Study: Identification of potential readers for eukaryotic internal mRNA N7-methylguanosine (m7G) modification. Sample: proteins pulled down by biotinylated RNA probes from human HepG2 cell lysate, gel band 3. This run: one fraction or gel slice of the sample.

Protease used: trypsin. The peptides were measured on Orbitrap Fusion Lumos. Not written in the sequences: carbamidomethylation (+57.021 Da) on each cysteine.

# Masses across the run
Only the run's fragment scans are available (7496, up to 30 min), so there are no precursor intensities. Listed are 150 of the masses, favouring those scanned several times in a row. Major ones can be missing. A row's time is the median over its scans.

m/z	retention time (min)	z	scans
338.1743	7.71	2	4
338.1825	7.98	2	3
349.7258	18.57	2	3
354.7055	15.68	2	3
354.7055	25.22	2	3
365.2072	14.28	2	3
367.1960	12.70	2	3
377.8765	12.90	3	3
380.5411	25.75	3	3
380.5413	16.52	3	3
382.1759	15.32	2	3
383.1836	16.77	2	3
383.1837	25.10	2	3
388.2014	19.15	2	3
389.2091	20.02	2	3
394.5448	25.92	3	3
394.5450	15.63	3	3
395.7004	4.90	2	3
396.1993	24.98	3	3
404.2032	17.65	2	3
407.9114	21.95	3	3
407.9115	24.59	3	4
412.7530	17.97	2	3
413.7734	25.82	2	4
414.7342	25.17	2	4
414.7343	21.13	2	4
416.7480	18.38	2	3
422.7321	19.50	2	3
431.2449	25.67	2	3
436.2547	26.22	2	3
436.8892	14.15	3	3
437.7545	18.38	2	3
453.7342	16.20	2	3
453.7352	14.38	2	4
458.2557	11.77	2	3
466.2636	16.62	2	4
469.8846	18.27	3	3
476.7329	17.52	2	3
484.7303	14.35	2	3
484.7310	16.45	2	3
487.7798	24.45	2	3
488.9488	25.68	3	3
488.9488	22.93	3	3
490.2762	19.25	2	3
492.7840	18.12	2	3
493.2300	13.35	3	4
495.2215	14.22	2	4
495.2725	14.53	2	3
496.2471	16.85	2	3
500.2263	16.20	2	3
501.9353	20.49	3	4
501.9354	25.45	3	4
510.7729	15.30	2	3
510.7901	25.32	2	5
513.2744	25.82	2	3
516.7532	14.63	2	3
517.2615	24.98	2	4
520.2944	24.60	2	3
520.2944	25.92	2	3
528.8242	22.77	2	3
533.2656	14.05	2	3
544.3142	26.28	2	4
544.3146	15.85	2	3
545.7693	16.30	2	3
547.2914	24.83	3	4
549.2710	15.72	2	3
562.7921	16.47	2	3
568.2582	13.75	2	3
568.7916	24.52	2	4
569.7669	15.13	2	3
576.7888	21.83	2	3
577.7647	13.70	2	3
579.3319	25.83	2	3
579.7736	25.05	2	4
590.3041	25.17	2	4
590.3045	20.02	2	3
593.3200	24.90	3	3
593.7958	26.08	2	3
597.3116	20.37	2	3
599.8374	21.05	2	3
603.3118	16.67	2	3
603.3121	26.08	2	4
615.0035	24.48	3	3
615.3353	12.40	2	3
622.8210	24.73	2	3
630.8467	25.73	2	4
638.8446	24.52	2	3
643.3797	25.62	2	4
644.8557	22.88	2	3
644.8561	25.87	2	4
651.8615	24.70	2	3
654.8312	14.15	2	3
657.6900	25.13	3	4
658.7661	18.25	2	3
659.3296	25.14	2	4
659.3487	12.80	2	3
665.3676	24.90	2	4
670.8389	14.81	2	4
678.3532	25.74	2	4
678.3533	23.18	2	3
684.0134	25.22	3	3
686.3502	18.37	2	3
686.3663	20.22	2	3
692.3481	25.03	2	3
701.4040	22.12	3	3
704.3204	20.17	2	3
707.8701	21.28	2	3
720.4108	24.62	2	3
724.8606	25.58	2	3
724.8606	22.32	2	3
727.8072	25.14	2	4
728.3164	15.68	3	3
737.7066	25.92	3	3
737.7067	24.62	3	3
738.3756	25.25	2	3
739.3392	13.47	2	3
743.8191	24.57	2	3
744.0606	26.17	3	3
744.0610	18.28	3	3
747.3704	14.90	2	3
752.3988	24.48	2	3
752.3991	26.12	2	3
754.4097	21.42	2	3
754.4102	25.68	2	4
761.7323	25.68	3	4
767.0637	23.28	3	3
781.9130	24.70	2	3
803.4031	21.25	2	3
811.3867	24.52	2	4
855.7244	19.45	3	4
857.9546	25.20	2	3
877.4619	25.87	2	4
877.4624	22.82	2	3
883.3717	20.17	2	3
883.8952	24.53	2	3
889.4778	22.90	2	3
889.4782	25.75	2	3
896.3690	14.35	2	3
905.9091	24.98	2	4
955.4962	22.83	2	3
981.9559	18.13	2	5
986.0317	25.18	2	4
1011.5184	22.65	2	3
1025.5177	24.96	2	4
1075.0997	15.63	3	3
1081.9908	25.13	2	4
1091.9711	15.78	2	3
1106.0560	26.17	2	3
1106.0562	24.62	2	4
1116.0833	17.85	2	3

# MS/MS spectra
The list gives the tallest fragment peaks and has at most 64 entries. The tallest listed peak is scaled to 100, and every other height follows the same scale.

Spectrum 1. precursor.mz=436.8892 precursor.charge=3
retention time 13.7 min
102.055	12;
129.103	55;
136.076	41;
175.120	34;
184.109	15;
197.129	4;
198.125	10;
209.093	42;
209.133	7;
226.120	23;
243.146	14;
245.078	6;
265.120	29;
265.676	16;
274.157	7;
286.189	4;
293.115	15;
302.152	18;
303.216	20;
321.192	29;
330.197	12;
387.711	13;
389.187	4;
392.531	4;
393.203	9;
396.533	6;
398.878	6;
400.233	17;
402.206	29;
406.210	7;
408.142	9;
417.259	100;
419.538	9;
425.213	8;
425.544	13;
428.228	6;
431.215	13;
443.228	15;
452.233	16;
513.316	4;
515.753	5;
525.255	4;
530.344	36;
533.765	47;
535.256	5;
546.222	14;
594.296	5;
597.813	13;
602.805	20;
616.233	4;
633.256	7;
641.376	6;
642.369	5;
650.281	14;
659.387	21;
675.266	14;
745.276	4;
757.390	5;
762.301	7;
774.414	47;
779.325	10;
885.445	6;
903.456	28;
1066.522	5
Potential peptides:
1) NKYEDEINKR, 99%
Protein: Keratin, type II cytoskeletal 1 (KRT1, P04264) (or a close relative), a common contaminant
Peak annotations: imm(E) 102.055; imm(Y) 136.076; y1 175.120; y3^2 209.133; b2-NH3 226.120; b2 243.146; int(ED) 245.078; int(YE-CO) 265.120; y4^2 265.676; y2-NH3 286.189; int(YE) 293.115; y2 303.216; y5-H2O^2 321.192; y5^2 330.197; y6^2 387.711; b3-NH3 389.187; y9^3 398.878; y3-NH3 400.233; b3 406.210; int(YED) 408.142; y3 417.259; parent-NH3^3 431.215; y7-H2O^2 443.228; y7^2 452.233; y4-NH3 513.316; y8-NH3^2 525.255; y4 530.344; y8^2 533.765; b4 535.256; y9^2 597.813; b5-NH3 633.256; y5-H2O 641.376; b5 650.281; y5 659.387; y6-NH3 757.390; b6-NH3 762.301; y6 774.414; b6 779.325; y7-H2O 885.445; y7 903.456; y8 1066.522

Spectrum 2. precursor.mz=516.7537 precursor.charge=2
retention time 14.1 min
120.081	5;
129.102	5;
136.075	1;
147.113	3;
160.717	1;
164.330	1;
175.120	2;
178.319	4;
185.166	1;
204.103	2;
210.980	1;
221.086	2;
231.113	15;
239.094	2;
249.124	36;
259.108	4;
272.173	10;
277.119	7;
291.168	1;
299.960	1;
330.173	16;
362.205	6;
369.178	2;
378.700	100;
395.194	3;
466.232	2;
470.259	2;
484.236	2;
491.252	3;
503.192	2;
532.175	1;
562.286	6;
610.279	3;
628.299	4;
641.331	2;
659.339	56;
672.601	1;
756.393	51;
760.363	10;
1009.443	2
Potential peptides:
1) EFPPAEAGSK, 99%
Protein: Double-stranded RNA-specific adenosine deaminase (ADAR, P55265)
Peak annotations: imm(F) 120.081; y1-H2O 129.102; y1 147.113; a2 249.124; b2-H2O 259.108; b2 277.119; y3 291.168; y7^2 330.173; y4 362.205; int(PAEA) 369.178; y8^2 378.700; int(PPAE) 395.194; int(PPAEA) 466.232; y5 491.252; y6 562.286; y7-H2O 641.331; y7 659.339; y8 756.393

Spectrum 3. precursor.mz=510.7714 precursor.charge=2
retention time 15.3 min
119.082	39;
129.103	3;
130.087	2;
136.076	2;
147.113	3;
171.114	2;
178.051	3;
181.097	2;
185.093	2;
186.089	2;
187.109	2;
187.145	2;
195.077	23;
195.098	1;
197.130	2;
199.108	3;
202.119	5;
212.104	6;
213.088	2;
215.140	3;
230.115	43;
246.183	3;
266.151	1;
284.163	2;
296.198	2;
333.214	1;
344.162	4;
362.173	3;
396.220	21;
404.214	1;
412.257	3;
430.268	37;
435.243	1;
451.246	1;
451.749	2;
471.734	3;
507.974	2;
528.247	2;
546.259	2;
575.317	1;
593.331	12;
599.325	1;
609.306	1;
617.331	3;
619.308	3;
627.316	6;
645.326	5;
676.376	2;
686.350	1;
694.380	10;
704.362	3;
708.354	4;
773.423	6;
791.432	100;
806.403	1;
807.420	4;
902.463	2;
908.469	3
Potential peptides:
1) TQPTYPSVK, 99%
Protein: NF-kappa-B-repressing factor (NKRF, O15226)
Peak annotations: y1-H2O 129.103; y1-NH3 130.087; imm(Y) 136.076; y1 147.113; int(PT-CO) 171.114; int(PT-H2O) 181.097; int(PS) 185.093; int(SV) 187.109; int(PT) 199.108; a2 202.119; b2-H2O 212.104; b2-NH3 213.088; b2 230.115; y2 246.183; int(PSV-H2O) 266.151; int(PSV) 284.163; y3 333.214; int(PTY-H2O) 344.162; int(PTY) 362.173; y7^2 396.220; y4-H2O 412.257; y4 430.268; y8-H2O^2 451.246; int(PTYPS) 546.259; y5-H2O 575.317; y5 593.331; int(PTYPSV) 645.326; y6-H2O 676.376; y6 694.380; y7-H2O 773.423; y7 791.432; y8-NH3 902.463

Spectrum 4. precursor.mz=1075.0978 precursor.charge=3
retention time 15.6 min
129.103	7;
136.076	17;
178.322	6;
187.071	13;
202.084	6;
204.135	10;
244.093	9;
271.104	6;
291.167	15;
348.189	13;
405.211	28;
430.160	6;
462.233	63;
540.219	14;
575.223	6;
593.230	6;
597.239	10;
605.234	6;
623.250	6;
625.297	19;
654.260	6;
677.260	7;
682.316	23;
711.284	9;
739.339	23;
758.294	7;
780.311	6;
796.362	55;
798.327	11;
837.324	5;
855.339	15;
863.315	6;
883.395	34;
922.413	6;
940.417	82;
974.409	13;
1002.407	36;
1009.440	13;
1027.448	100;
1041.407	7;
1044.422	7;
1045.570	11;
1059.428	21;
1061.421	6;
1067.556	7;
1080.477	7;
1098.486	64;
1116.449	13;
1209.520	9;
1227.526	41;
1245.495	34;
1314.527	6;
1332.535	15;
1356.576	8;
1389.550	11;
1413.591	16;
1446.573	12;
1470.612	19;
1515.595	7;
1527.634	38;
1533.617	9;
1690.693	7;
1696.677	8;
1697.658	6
Potential peptides:
1) GGSGGSHGGGSGFGGESGGSYGGGEEASGSGGGYGGGSGK, 99%
Protein: Keratin, type I cytoskeletal 9 (KRT9, P35527) (or a close relative), a common contaminant
Peak annotations: y1-H2O 129.103; imm(Y) 136.076; int(GE) 187.071; b3 202.084; y2 204.135; int(GGE) 244.093; y3 291.167; y4 348.189; y5 405.211; y6 462.233; b7 540.219; b8 597.239; b16^2 623.250; y7 625.297; b9 654.260; y8 682.316; b10 711.284; y9 739.339; b20-H2O^2 758.294; b11-H2O 780.311; y10 796.362; b12-H2O 837.324; b12 855.339; y11 883.395; y12-H2O 922.413; y12 940.417; a13 974.409; b13 1002.407; y13-H2O 1009.440; y13 1027.448; b14 1059.428; y14-H2O 1080.477; y14 1098.486; b15 1116.449; y15-H2O 1209.520; y15 1227.526; b16 1245.495; b17 1332.535; y16 1356.576; b18 1389.550; y17 1413.591; b19 1446.573; y18 1470.612; b20-H2O 1515.595; y19 1527.634; y20 1690.693; b21 1696.677

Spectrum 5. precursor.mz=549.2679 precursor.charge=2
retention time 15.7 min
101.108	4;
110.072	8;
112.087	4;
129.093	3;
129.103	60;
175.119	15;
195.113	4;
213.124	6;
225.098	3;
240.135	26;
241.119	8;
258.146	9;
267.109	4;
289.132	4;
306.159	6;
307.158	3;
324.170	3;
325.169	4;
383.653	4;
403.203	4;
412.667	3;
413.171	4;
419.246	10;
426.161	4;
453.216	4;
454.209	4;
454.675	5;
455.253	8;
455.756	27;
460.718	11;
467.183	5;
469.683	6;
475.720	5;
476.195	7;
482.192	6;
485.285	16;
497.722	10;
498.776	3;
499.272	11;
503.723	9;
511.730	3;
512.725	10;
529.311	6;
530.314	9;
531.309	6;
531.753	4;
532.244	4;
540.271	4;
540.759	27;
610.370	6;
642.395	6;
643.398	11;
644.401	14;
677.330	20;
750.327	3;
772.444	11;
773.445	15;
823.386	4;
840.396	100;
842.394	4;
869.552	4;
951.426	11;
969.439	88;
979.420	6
Potential peptides:
1) KEYEEIMR, 99%
Protein: Nucleolar transcription factor 1 (UBTF, P17480)
Peak annotations: a1 101.108; imm(R-NH3) 112.087; y1 175.119; b2-H2O 240.135; b2-NH3 241.119; b2 258.146; y2-NH3 289.132; y2 306.159; b3-H2O 403.203; y3 419.246; b4-H2O 532.244; parent-H2O^2 540.271; parent-NH3^2 540.759; y5 677.330; y6 840.396; y7-H2O 951.426; y7 969.439

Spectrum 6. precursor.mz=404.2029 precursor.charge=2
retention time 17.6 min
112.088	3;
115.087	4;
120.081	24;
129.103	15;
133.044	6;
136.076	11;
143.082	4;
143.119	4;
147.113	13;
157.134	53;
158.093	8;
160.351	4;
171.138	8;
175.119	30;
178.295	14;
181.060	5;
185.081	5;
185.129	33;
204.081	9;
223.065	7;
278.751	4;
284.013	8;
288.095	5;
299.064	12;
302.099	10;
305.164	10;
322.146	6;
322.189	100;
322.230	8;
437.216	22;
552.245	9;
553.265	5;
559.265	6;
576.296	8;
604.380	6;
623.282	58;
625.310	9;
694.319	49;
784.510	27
Potential peptides:
1) LAADDFR, 99%
Protein: Keratin, type I cytoskeletal 10 (KRT10, P13645) (or a close relative), a common contaminant
Peak annotations: imm(R-NH3) 112.088; int(AA-CO) 115.087; imm(F) 120.081; int(AA) 143.082; a2 157.134; y1-NH3 158.093; y1 175.119; b2 185.129; int(ADD) 302.099; y2-NH3 305.164; y2 322.189; y3 437.216; y4 552.245; y5 623.282; y6 694.319

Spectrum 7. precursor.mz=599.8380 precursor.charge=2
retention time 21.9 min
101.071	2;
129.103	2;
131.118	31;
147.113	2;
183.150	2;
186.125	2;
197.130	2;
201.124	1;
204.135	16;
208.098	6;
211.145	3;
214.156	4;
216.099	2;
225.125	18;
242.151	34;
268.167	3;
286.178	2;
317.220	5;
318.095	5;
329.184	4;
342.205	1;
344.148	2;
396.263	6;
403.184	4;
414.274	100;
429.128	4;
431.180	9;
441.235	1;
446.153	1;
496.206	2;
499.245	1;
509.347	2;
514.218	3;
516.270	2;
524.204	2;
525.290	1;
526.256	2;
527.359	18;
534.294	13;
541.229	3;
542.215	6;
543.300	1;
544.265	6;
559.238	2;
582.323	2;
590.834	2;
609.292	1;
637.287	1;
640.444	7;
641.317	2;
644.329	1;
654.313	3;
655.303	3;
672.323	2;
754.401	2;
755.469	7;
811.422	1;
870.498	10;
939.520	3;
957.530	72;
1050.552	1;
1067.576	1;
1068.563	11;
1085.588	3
Potential peptides:
1) LQSDDILPLGK, 99%
Protein: ATP-dependent RNA helicase DHX30 (DHX30, Q7L2E3)
Peak annotations: imm(Q) 101.071; y1-H2O 129.103; y1 147.113; int(LP-CO) 183.150; y2-H2O 186.125; y2 204.135; int(LP) 211.145; a2 214.156; int(QS) 216.099; b2-NH3 225.125; b2 242.151; int(PLG) 268.167; y3 317.220; int(SDD) 318.095; b3 329.184; int(DIL) 342.205; int(DDI) 344.148; y4-H2O 396.263; y4 414.274; int(SDDI) 431.180; int(QSDD) 446.153; y5 527.359; y10-H2O^2 534.294; b5-H2O 541.229; b5-NH3 542.215; y10^2 543.300; b5 559.238; parent-H2O^2 590.834; y6 640.444; a6 644.329; b6-H2O 654.313; b6-NH3 655.303; b6 672.323; y7 755.469; y8 870.498; y9-H2O 939.520; y9 957.530; y10-H2O 1067.576; y10-NH3 1068.563; y10 1085.588

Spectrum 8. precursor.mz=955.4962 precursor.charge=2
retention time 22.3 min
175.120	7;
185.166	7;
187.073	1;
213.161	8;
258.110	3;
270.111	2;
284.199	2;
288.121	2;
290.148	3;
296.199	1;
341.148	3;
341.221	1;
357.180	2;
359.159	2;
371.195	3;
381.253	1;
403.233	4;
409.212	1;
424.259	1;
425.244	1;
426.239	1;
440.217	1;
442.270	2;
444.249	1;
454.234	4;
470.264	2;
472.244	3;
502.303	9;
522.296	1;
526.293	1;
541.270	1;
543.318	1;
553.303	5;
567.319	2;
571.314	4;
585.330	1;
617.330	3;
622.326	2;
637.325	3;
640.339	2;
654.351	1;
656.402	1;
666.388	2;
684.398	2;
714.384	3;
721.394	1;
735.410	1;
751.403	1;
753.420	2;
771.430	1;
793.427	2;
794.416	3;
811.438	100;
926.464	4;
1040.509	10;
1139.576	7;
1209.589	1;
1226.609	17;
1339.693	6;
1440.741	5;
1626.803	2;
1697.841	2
Potential peptides:
1) VLAGETLSVNDPPDVLDR, 99%
Protein: Interleukin enhancer-binding factor 3 (ILF3, Q12906)
Peak annotations: y1 175.120; a2 185.166; int(GE) 187.073; b2 213.161; int(AGE) 258.110; int(GET-H2O) 270.111; b3 284.199; int(GET) 288.121; y2 290.148; b4 341.221; int(AGET) 359.159; int(LAGE) 371.195; y3 403.233; int(PPDV) 409.212; int(PDVL) 425.244; a5 442.270; b5 470.264; y4 502.303; int(PPDVL) 522.296; a6 543.318; b6-H2O 553.303; b6 571.314; y5 617.330; int(PPDVLD) 637.325; a7 656.402; b7-H2O 666.388; b7 684.398; y6 714.384; b8-H2O 753.420; b8 771.430; y7-H2O 793.427; y7-NH3 794.416; y7 811.438; y8 926.464; y9 1040.509; y10 1139.576; y11-NH3 1209.589; y11 1226.609; y12 1339.693; y13 1440.741; y15 1626.803; y16 1697.841

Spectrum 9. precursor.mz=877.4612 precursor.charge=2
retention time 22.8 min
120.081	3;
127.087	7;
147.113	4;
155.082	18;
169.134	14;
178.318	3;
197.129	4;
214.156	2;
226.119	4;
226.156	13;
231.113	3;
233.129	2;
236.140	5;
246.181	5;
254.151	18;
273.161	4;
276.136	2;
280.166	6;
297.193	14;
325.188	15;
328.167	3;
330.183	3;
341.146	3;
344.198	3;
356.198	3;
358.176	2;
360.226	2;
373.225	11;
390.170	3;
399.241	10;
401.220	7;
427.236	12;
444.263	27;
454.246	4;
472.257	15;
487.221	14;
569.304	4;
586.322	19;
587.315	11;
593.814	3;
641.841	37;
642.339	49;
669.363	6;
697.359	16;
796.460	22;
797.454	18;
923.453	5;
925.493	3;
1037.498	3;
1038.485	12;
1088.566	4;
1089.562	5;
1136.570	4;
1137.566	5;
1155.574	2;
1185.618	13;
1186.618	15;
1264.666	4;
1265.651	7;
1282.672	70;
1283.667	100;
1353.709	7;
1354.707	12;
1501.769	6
Potential peptides:
1) GPVFAPPYEPLPENVK, 99%
Protein: DNA topoisomerase 1 (TOP1, P11387)
Peak annotations: imm(F) 120.081; a2 127.087; y1 147.113; b2 155.082; int(PV-CO) 169.134; int(PV) 197.129; a3 226.156; b3-H2O 236.140; y2 246.181; b3 254.151; int(PEN) 341.146; int(PVF) 344.198; int(PPY) 358.176; y3 360.226; a4 373.225; int(PYE) 390.170; b4 401.220; a5 444.263; b5-H2O 454.246; b5 472.257; int(PPYE) 487.221; y5 586.322; y11^2 641.841; y11^2 iso1 642.339; int(PPYEPL) 697.359; y7 796.460; y9 1088.566; y9 iso1 1089.562; y10 1185.618; y10 iso1 1186.618; y11-H2O 1264.666; b12 1265.651; y11 1282.672; y11 iso1 1283.667; y12 1353.709

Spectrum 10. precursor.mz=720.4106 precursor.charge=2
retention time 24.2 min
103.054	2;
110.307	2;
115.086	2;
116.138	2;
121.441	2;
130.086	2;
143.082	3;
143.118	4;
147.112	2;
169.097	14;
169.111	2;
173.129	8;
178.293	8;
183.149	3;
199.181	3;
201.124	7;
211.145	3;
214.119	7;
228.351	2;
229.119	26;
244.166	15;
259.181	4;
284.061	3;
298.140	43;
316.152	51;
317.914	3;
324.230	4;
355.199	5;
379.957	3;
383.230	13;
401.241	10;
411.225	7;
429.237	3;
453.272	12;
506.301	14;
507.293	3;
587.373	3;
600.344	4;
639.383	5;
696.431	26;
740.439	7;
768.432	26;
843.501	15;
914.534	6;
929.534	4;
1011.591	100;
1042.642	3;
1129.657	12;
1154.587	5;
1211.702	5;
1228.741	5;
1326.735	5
Potential peptides:
1) IDSLPAFPLLEPK, 99%
Protein: TATA box-binding protein-associated factor RNA polymerase I subunit C (TAF1C, Q15572)
Peak annotations: y1-NH3 130.086; y1 147.112; int(PA) 169.097; int(LP-CO) 183.149; a2 201.124; int(LP) 211.145; b2 229.119; y2 244.166; b3-H2O 298.140; b3 316.152; int(PLL) 324.230; y3-H2O 355.199; a4 401.241; b4-H2O 411.225; b4 429.237; int(PLLE) 453.272; y9^2 506.301; y6 696.431; y7 843.501; y8 914.534; y9 1011.591; y11 1211.702; y12 1326.735

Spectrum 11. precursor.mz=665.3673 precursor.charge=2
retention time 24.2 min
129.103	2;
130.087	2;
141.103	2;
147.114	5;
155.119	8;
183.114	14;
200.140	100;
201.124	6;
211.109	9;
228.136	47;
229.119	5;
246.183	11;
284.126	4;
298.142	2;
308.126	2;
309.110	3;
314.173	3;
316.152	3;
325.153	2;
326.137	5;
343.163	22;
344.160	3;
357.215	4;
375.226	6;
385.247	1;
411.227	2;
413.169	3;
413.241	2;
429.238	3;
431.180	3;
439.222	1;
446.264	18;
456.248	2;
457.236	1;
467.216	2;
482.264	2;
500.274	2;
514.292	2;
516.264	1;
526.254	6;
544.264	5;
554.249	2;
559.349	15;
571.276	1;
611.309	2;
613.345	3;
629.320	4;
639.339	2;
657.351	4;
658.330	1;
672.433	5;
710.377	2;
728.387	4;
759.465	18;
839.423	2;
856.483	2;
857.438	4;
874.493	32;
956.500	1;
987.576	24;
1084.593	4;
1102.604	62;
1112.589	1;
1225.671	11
Potential peptides:
1) NLDLDSIIAEVK, 99%
Protein: Keratin, type II cytoskeletal 2 epidermal (KRT2, P35908) (or a close relative), a common contaminant
Peak annotations: y1-H2O 129.103; y1-NH3 130.087; y1 147.114; int(SI-H2O) 183.114; a2 200.140; int(SI) 201.124; b2-NH3 211.109; b2 228.136; int(LD) 229.119; y2 246.183; int(LDS-H2O) 298.142; int(IAE) 314.173; int(LDS) 316.152; b3-H2O 325.153; b3-NH3 326.137; b3 343.163; y3-H2O 357.215; y3 375.226; int(SIIA) 385.247; int(IAEV) 413.241; y4-NH3 429.238; int(DLDS) 431.180; b4-NH3 439.222; y4 446.264; b4 456.248; b5-NH3 554.249; y5 559.349; b5 571.276; y6 672.433; y7 759.465; y8-H2O 856.483; y8 874.493; y9 987.576; y10-H2O 1084.593; y10 1102.604

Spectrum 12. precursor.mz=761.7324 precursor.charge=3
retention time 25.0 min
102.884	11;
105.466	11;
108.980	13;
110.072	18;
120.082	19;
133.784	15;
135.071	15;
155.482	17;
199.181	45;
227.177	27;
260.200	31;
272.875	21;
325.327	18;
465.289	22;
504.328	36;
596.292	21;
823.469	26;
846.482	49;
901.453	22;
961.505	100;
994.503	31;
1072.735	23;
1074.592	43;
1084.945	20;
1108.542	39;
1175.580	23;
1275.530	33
Potential peptides:
1) IITHPNFNGNTLDNDIMLIK, 90%
Protein: Trypsin (P00761, Sus scrofa), a common contaminant
Peak annotations: imm(H) 110.072; imm(F) 120.082; a2 199.181; b2 227.177; y2 260.200; b4 465.289; y4 504.328; b11-H2O^2 596.292; y7 846.482; y16-NH3^2 901.453; y8 961.505; b9 994.503; y9 1074.592; b10 1108.542

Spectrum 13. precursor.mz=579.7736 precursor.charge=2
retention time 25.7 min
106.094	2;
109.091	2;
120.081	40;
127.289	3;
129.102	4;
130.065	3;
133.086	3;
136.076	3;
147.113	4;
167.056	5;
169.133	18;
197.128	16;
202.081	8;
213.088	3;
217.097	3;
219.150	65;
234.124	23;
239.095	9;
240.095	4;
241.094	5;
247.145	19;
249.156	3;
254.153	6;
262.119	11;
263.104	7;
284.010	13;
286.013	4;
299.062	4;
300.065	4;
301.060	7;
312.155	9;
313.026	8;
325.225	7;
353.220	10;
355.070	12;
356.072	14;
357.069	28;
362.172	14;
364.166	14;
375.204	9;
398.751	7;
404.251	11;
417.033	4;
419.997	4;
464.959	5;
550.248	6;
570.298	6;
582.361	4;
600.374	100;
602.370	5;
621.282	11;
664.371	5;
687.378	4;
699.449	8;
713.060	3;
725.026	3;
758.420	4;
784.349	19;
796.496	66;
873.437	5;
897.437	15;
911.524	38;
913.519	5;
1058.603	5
Potential peptides:
1) NFLYAWCGK, 99%
Protein: ATP-dependent RNA helicase A (DHX9, Q08211)
Peak annotations: imm(F) 120.081; y1-H2O 129.102; imm(Y) 136.076; y1 147.113; a2 234.124; b2 262.119; y3 364.166; b3 375.204; y4 550.248; y5 621.282; y6 784.349; y7 897.437
Likely also present: VFDPVPVGVTK (2+, m/z 579.33): b2 247.145; b3 362.172; y4 404.251; y6 600.374; y8 796.496; y9 911.524

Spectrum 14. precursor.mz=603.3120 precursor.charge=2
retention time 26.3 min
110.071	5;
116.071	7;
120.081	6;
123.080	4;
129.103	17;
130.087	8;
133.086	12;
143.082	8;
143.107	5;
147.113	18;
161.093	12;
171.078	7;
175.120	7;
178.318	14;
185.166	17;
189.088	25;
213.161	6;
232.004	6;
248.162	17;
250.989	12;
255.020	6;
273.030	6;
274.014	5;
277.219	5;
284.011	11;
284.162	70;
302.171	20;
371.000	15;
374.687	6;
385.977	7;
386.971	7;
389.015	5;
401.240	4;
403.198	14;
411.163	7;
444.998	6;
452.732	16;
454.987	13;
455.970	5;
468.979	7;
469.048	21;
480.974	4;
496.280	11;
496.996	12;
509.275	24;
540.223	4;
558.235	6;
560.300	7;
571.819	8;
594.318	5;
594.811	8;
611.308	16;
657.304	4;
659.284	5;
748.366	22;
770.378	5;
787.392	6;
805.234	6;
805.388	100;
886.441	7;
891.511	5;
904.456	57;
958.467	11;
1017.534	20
Potential peptides:
1) STLVGHDTFTK, 99%
Protein: Streptavidin (P22629, Streptomyces avidinii), a common contaminant
Peak annotations: imm(H) 110.071; imm(F) 120.081; y1-H2O 129.103; y1-NH3 130.087; y1 147.113; a2 161.093; b2-H2O 171.078; int(LV-CO) 185.166; b2 189.088; int(LV) 213.161; y2 248.162; b3-H2O 284.162; b3 302.171; y6^2 374.687; b4 401.240; y7^2 403.198; int(GHDT) 411.163; y8^2 452.732; y4 496.280; y9^2 509.275; y5 611.308; y6 748.366; y7 805.388; y8-H2O 886.441; y8 904.456; b9 958.467; y9 1017.534

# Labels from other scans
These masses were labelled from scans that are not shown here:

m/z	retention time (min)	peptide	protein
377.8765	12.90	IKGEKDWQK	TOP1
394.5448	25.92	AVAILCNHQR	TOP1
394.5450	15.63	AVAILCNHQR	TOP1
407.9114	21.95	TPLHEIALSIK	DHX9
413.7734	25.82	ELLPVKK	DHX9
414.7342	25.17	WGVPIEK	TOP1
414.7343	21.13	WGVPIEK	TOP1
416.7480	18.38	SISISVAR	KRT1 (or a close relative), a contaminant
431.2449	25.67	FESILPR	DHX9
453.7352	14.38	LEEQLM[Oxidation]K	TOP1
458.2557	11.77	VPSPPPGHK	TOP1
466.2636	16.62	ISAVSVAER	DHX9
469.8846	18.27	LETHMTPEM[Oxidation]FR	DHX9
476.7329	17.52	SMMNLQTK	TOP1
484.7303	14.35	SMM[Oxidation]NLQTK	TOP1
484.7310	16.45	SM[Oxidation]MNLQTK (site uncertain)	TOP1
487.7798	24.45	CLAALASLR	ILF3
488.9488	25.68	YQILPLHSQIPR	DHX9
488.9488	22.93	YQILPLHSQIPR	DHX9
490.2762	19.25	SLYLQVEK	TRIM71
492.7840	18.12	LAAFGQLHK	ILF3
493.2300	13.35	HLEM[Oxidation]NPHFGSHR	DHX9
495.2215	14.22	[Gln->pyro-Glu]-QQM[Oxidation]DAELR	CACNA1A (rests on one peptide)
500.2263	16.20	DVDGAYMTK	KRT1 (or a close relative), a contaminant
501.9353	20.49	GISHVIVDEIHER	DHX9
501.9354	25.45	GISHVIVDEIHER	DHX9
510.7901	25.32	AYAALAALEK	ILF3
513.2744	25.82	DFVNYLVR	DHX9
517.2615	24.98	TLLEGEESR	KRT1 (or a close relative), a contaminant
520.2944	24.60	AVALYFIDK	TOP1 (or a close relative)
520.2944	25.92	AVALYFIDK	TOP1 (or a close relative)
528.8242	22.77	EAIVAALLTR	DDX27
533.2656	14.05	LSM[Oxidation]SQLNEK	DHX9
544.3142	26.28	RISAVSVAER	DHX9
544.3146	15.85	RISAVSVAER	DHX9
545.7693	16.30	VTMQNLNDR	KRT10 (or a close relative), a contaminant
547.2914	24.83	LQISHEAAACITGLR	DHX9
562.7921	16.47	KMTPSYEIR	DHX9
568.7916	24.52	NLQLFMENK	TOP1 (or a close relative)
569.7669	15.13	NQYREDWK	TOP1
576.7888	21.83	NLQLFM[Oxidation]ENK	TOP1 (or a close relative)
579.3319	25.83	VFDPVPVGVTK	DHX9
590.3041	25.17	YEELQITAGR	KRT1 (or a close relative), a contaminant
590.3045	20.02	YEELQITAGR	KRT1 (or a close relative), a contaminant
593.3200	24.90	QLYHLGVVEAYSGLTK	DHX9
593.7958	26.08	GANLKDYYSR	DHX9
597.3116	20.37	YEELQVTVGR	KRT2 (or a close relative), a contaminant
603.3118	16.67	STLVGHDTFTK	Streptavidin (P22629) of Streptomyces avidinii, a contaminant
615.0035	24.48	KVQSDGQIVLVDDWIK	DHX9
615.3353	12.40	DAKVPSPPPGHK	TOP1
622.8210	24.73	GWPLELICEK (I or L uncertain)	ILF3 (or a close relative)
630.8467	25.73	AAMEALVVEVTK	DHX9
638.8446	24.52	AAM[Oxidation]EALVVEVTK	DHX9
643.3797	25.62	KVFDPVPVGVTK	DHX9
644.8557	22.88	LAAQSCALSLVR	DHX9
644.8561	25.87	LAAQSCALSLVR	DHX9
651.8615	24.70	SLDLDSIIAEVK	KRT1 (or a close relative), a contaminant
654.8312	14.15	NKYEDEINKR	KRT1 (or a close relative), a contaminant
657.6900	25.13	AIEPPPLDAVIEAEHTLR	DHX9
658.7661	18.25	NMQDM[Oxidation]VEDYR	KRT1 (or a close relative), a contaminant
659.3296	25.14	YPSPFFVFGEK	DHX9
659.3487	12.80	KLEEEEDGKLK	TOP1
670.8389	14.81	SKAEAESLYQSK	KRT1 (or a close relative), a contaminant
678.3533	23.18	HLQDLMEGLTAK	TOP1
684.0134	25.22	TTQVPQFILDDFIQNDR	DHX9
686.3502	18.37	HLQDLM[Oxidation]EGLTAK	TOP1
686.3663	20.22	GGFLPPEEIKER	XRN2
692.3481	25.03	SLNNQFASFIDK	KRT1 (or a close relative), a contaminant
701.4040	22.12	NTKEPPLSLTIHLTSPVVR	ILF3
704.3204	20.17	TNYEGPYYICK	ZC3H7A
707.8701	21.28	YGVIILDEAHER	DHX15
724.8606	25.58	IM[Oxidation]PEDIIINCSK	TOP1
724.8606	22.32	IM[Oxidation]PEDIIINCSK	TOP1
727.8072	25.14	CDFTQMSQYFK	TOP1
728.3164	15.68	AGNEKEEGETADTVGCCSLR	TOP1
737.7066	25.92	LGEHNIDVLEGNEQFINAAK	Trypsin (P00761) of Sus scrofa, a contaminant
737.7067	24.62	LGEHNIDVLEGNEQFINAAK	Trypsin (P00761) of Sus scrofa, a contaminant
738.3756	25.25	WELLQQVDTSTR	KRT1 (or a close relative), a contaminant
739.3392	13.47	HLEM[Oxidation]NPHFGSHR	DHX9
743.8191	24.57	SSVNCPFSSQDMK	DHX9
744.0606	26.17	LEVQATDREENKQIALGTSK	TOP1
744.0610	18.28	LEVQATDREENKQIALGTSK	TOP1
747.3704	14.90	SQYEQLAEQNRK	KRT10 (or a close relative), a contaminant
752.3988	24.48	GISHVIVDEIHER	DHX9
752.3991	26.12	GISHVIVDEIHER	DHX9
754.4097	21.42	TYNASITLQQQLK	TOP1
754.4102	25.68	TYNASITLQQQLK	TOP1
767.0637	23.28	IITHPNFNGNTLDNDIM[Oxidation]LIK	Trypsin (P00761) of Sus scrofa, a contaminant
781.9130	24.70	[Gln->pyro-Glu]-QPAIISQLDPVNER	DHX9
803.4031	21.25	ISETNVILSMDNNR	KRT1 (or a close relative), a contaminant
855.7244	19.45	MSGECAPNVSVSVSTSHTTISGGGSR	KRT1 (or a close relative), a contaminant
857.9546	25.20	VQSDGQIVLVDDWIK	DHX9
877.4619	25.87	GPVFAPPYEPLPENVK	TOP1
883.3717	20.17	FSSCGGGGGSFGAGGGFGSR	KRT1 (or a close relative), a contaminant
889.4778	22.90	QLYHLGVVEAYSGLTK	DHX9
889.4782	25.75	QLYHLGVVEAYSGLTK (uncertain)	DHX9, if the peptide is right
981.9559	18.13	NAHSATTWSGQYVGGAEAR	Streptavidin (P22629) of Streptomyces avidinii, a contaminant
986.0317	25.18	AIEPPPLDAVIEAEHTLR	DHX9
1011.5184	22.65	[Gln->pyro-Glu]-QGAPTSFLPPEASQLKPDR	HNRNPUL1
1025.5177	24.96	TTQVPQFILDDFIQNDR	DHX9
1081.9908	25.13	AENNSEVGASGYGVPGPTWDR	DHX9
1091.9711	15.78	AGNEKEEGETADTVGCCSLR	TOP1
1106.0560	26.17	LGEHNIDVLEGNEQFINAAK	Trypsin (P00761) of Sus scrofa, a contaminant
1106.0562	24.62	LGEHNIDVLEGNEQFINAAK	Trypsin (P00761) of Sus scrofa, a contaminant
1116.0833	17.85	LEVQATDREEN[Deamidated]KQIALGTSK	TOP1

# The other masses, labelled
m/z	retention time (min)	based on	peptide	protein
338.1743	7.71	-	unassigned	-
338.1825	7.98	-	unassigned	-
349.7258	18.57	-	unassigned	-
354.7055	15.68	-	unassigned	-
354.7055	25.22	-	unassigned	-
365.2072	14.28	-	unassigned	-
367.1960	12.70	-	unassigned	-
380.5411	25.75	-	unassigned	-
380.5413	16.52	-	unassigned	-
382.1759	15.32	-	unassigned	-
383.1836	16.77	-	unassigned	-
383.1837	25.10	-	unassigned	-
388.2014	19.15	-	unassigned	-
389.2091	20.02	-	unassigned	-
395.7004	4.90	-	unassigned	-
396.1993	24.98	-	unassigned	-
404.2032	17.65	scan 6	LAADDFR	KRT10 (or a close relative), a contaminant
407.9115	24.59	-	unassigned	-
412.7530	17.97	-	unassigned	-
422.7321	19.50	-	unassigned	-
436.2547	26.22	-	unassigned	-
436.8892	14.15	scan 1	NKYEDEINKR	KRT1 (or a close relative), a contaminant
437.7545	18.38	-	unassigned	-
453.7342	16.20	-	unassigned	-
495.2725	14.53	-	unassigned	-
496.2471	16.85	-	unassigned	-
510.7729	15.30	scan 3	TQPTYPSVK	NKRF
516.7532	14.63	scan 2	EFPPAEAGSK	ADAR
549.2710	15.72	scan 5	KEYEEIMR	UBTF
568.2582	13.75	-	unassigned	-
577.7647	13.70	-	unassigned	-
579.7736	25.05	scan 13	NFLYAWCGK	DHX9
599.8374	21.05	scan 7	LQSDDILPLGK	DHX30
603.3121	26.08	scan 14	STLVGHDTFTK	Streptavidin (P22629) of Streptomyces avidinii, a contaminant
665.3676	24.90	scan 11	NLDLDSIIAEVK	KRT2 (or a close relative), a contaminant
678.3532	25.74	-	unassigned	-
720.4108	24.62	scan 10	IDSLPAFPLLEPK	TAF1C
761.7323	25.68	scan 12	IITHPNFNGNTLDNDIMLIK	Trypsin (P00761) of Sus scrofa, a contaminant
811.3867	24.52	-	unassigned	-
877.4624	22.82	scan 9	GPVFAPPYEPLPENVK	TOP1
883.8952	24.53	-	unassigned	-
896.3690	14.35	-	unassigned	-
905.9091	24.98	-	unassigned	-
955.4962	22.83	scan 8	VLAGETLSVNDPPDVLDR	ILF3
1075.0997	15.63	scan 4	GGSGGSHGGGSGFGGESGGSYGGGEEASGSGGGYGGGSGK	KRT9 (or a close relative), a contaminant

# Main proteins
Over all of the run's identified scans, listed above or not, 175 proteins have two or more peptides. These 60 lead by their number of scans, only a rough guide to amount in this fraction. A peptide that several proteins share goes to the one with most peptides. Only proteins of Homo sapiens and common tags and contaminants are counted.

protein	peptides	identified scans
ATP-dependent RNA helicase A (DHX9, Q08211)	104	523
DNA topoisomerase 1 (TOP1, P11387)	98	442
Interleukin enhancer-binding factor 3 (ILF3, Q12906)	54	158
Double-stranded RNA-specific adenosine deaminase (ADAR, P55265)	68	147
Keratin, type II cytoskeletal 1 (KRT1, P04264), a common contaminant	52	139
RNA cytidine acetyltransferase (NAT10, Q9H0A0)	46	94
Trypsin (P00761, Sus scrofa), a common contaminant	12	89
ATP-dependent RNA helicase DHX30 (DHX30, Q7L2E3)	62	86
Antiviral innate immune response receptor RIG-I (RIGI, O95786)	56	86
Pyruvate carboxylase, mitochondrial (PC, P11498)	50	80
ATP-dependent RNA helicase DHX15 (DHX15, O43143)	40	78
Zinc finger CCCH domain-containing protein 7B (ZC3H7B, Q9UGR2)	45	75
Heterogeneous nuclear ribonucleoprotein U-like protein 1 (HNRNPUL1, Q9BUJ2)	34	72
Keratin, type I cytoskeletal 10 (KRT10, P13645), a common contaminant	33	72
5'-3' exoribonuclease 2 (XRN2, Q9H0D6)	44	69
Zinc finger CCCH domain-containing protein 7A (ZC3H7A, Q8IWR0)	40	69
NF-kappa-B-repressing factor (NKRF, O15226)	43	65
Ribosomal RNA processing protein 1 homolog B (RRP1B, Q14684)	41	65
Keratin, type II cytoskeletal 2 epidermal (KRT2, P35908), a common contaminant	37	62
TATA box-binding protein-associated factor RNA polymerase I subunit C (TAF1C, Q15572)	31	61
Keratin, type I cytoskeletal 9 (KRT9, P35527), a common contaminant	27	61
Cleavage and polyadenylation specificity factor subunit 2 (CPSF2, Q9P2I0)	40	59
Nucleolar transcription factor 1 (UBTF, P17480)	37	54
Insulin-like growth factor 2 mRNA-binding protein 1 (IGF2BP1, Q9NZI8)	30	54
Streptavidin (P22629, Streptomyces avidinii), a common contaminant	9	40
DNA-directed RNA polymerase I subunit RPA2 (POLR1B, Q9H9Y6)	29	38
Probable ATP-dependent RNA helicase DDX27 (DDX27, Q96GQ7)	28	36
Cap-specific mRNA (nucleoside-2'-O-)-methyltransferase 1 (CMTR1, Q8N1G2)	28	35
Keratin, type II cytoskeletal 5 (KRT5, P13647), a common contaminant	25	34
Cleavage and polyadenylation specificity factor subunit 1 (CPSF1, Q10570)	25	32
Cell growth-regulating nucleolar protein (LYAR, Q9NX58)	23	30
Keratin, type I cytoskeletal 14 (KRT14, P02533), a common contaminant	23	30
AP-2 complex subunit alpha-1 (AP2A1, O95782)	24	28
RING finger protein 214 (RNF214, Q8ND24)	22	28
Histone H1.4 (H1-4, P10412)	14	28
Villin-1 (VIL1, P09327)	23	27
Double-stranded RNA-specific editase 1 (ADARB1, P78563)	16	27
DNA-binding protein SMUBP-2 (IGHMBP2, P38935)	25	26
Heterogeneous nuclear ribonucleoprotein M (HNRNPM, P52272)	21	25
Guanine nucleotide-binding protein-like 3 (GNL3, Q9BVP2)	20	25
Transcription termination factor 1 (TTF1, Q15361)	23	24
Splicing factor 3B subunit 3 (SF3B3, Q15393)	22	24
Endoribonuclease Dicer (DICER1, Q9UPY3)	22	24
Treacle protein (TCOF1, Q13428)	19	23
Acetyl-CoA carboxylase 1 (ACACA, Q13085)	22	22
U3 small nucleolar ribonucleoprotein protein MPP10 (MPHOSPH10, O00566)	16	22
Glypican-3 (GPC3, P51654)	12	22
ATP-dependent RNA helicase DDX24 (DDX24, Q9GZR7)	16	21
Cleavage and polyadenylation specificity factor subunit 3 (CPSF3, Q9UKF6)	16	21
pre-mRNA 3' end processing protein WDR33 (WDR33, Q9C0J8)	15	21
Double-stranded RNA-binding protein Staufen homolog 1 (STAU1, O95793)	16	20
Replication protein A 70 kDa DNA-binding subunit (RPA1, P27694)	14	20
ATP-dependent RNA helicase DDX18 (DDX18, Q9NVP1)	13	19
AP-2 complex subunit beta (AP2B1, P63010)	17	18
Insulin-like growth factor 2 mRNA-binding protein 3 (IGF2BP3, O00425)	16	18
Spermatid perinuclear RNA-binding protein (STRBP, Q96SI9)	14	18
ATP-dependent RNA helicase DDX54 (DDX54, Q8TDD1)	16	17
Interferon-induced, double-stranded RNA-activated protein kinase (EIF2AK2, P19525)	15	17
X-ray repair cross-complementing protein 5 (XRCC5, P13010)	15	17
Methylcrotonoyl-CoA carboxylase subunit alpha, mitochondrial (MCCC1, Q96RQ3)	15	17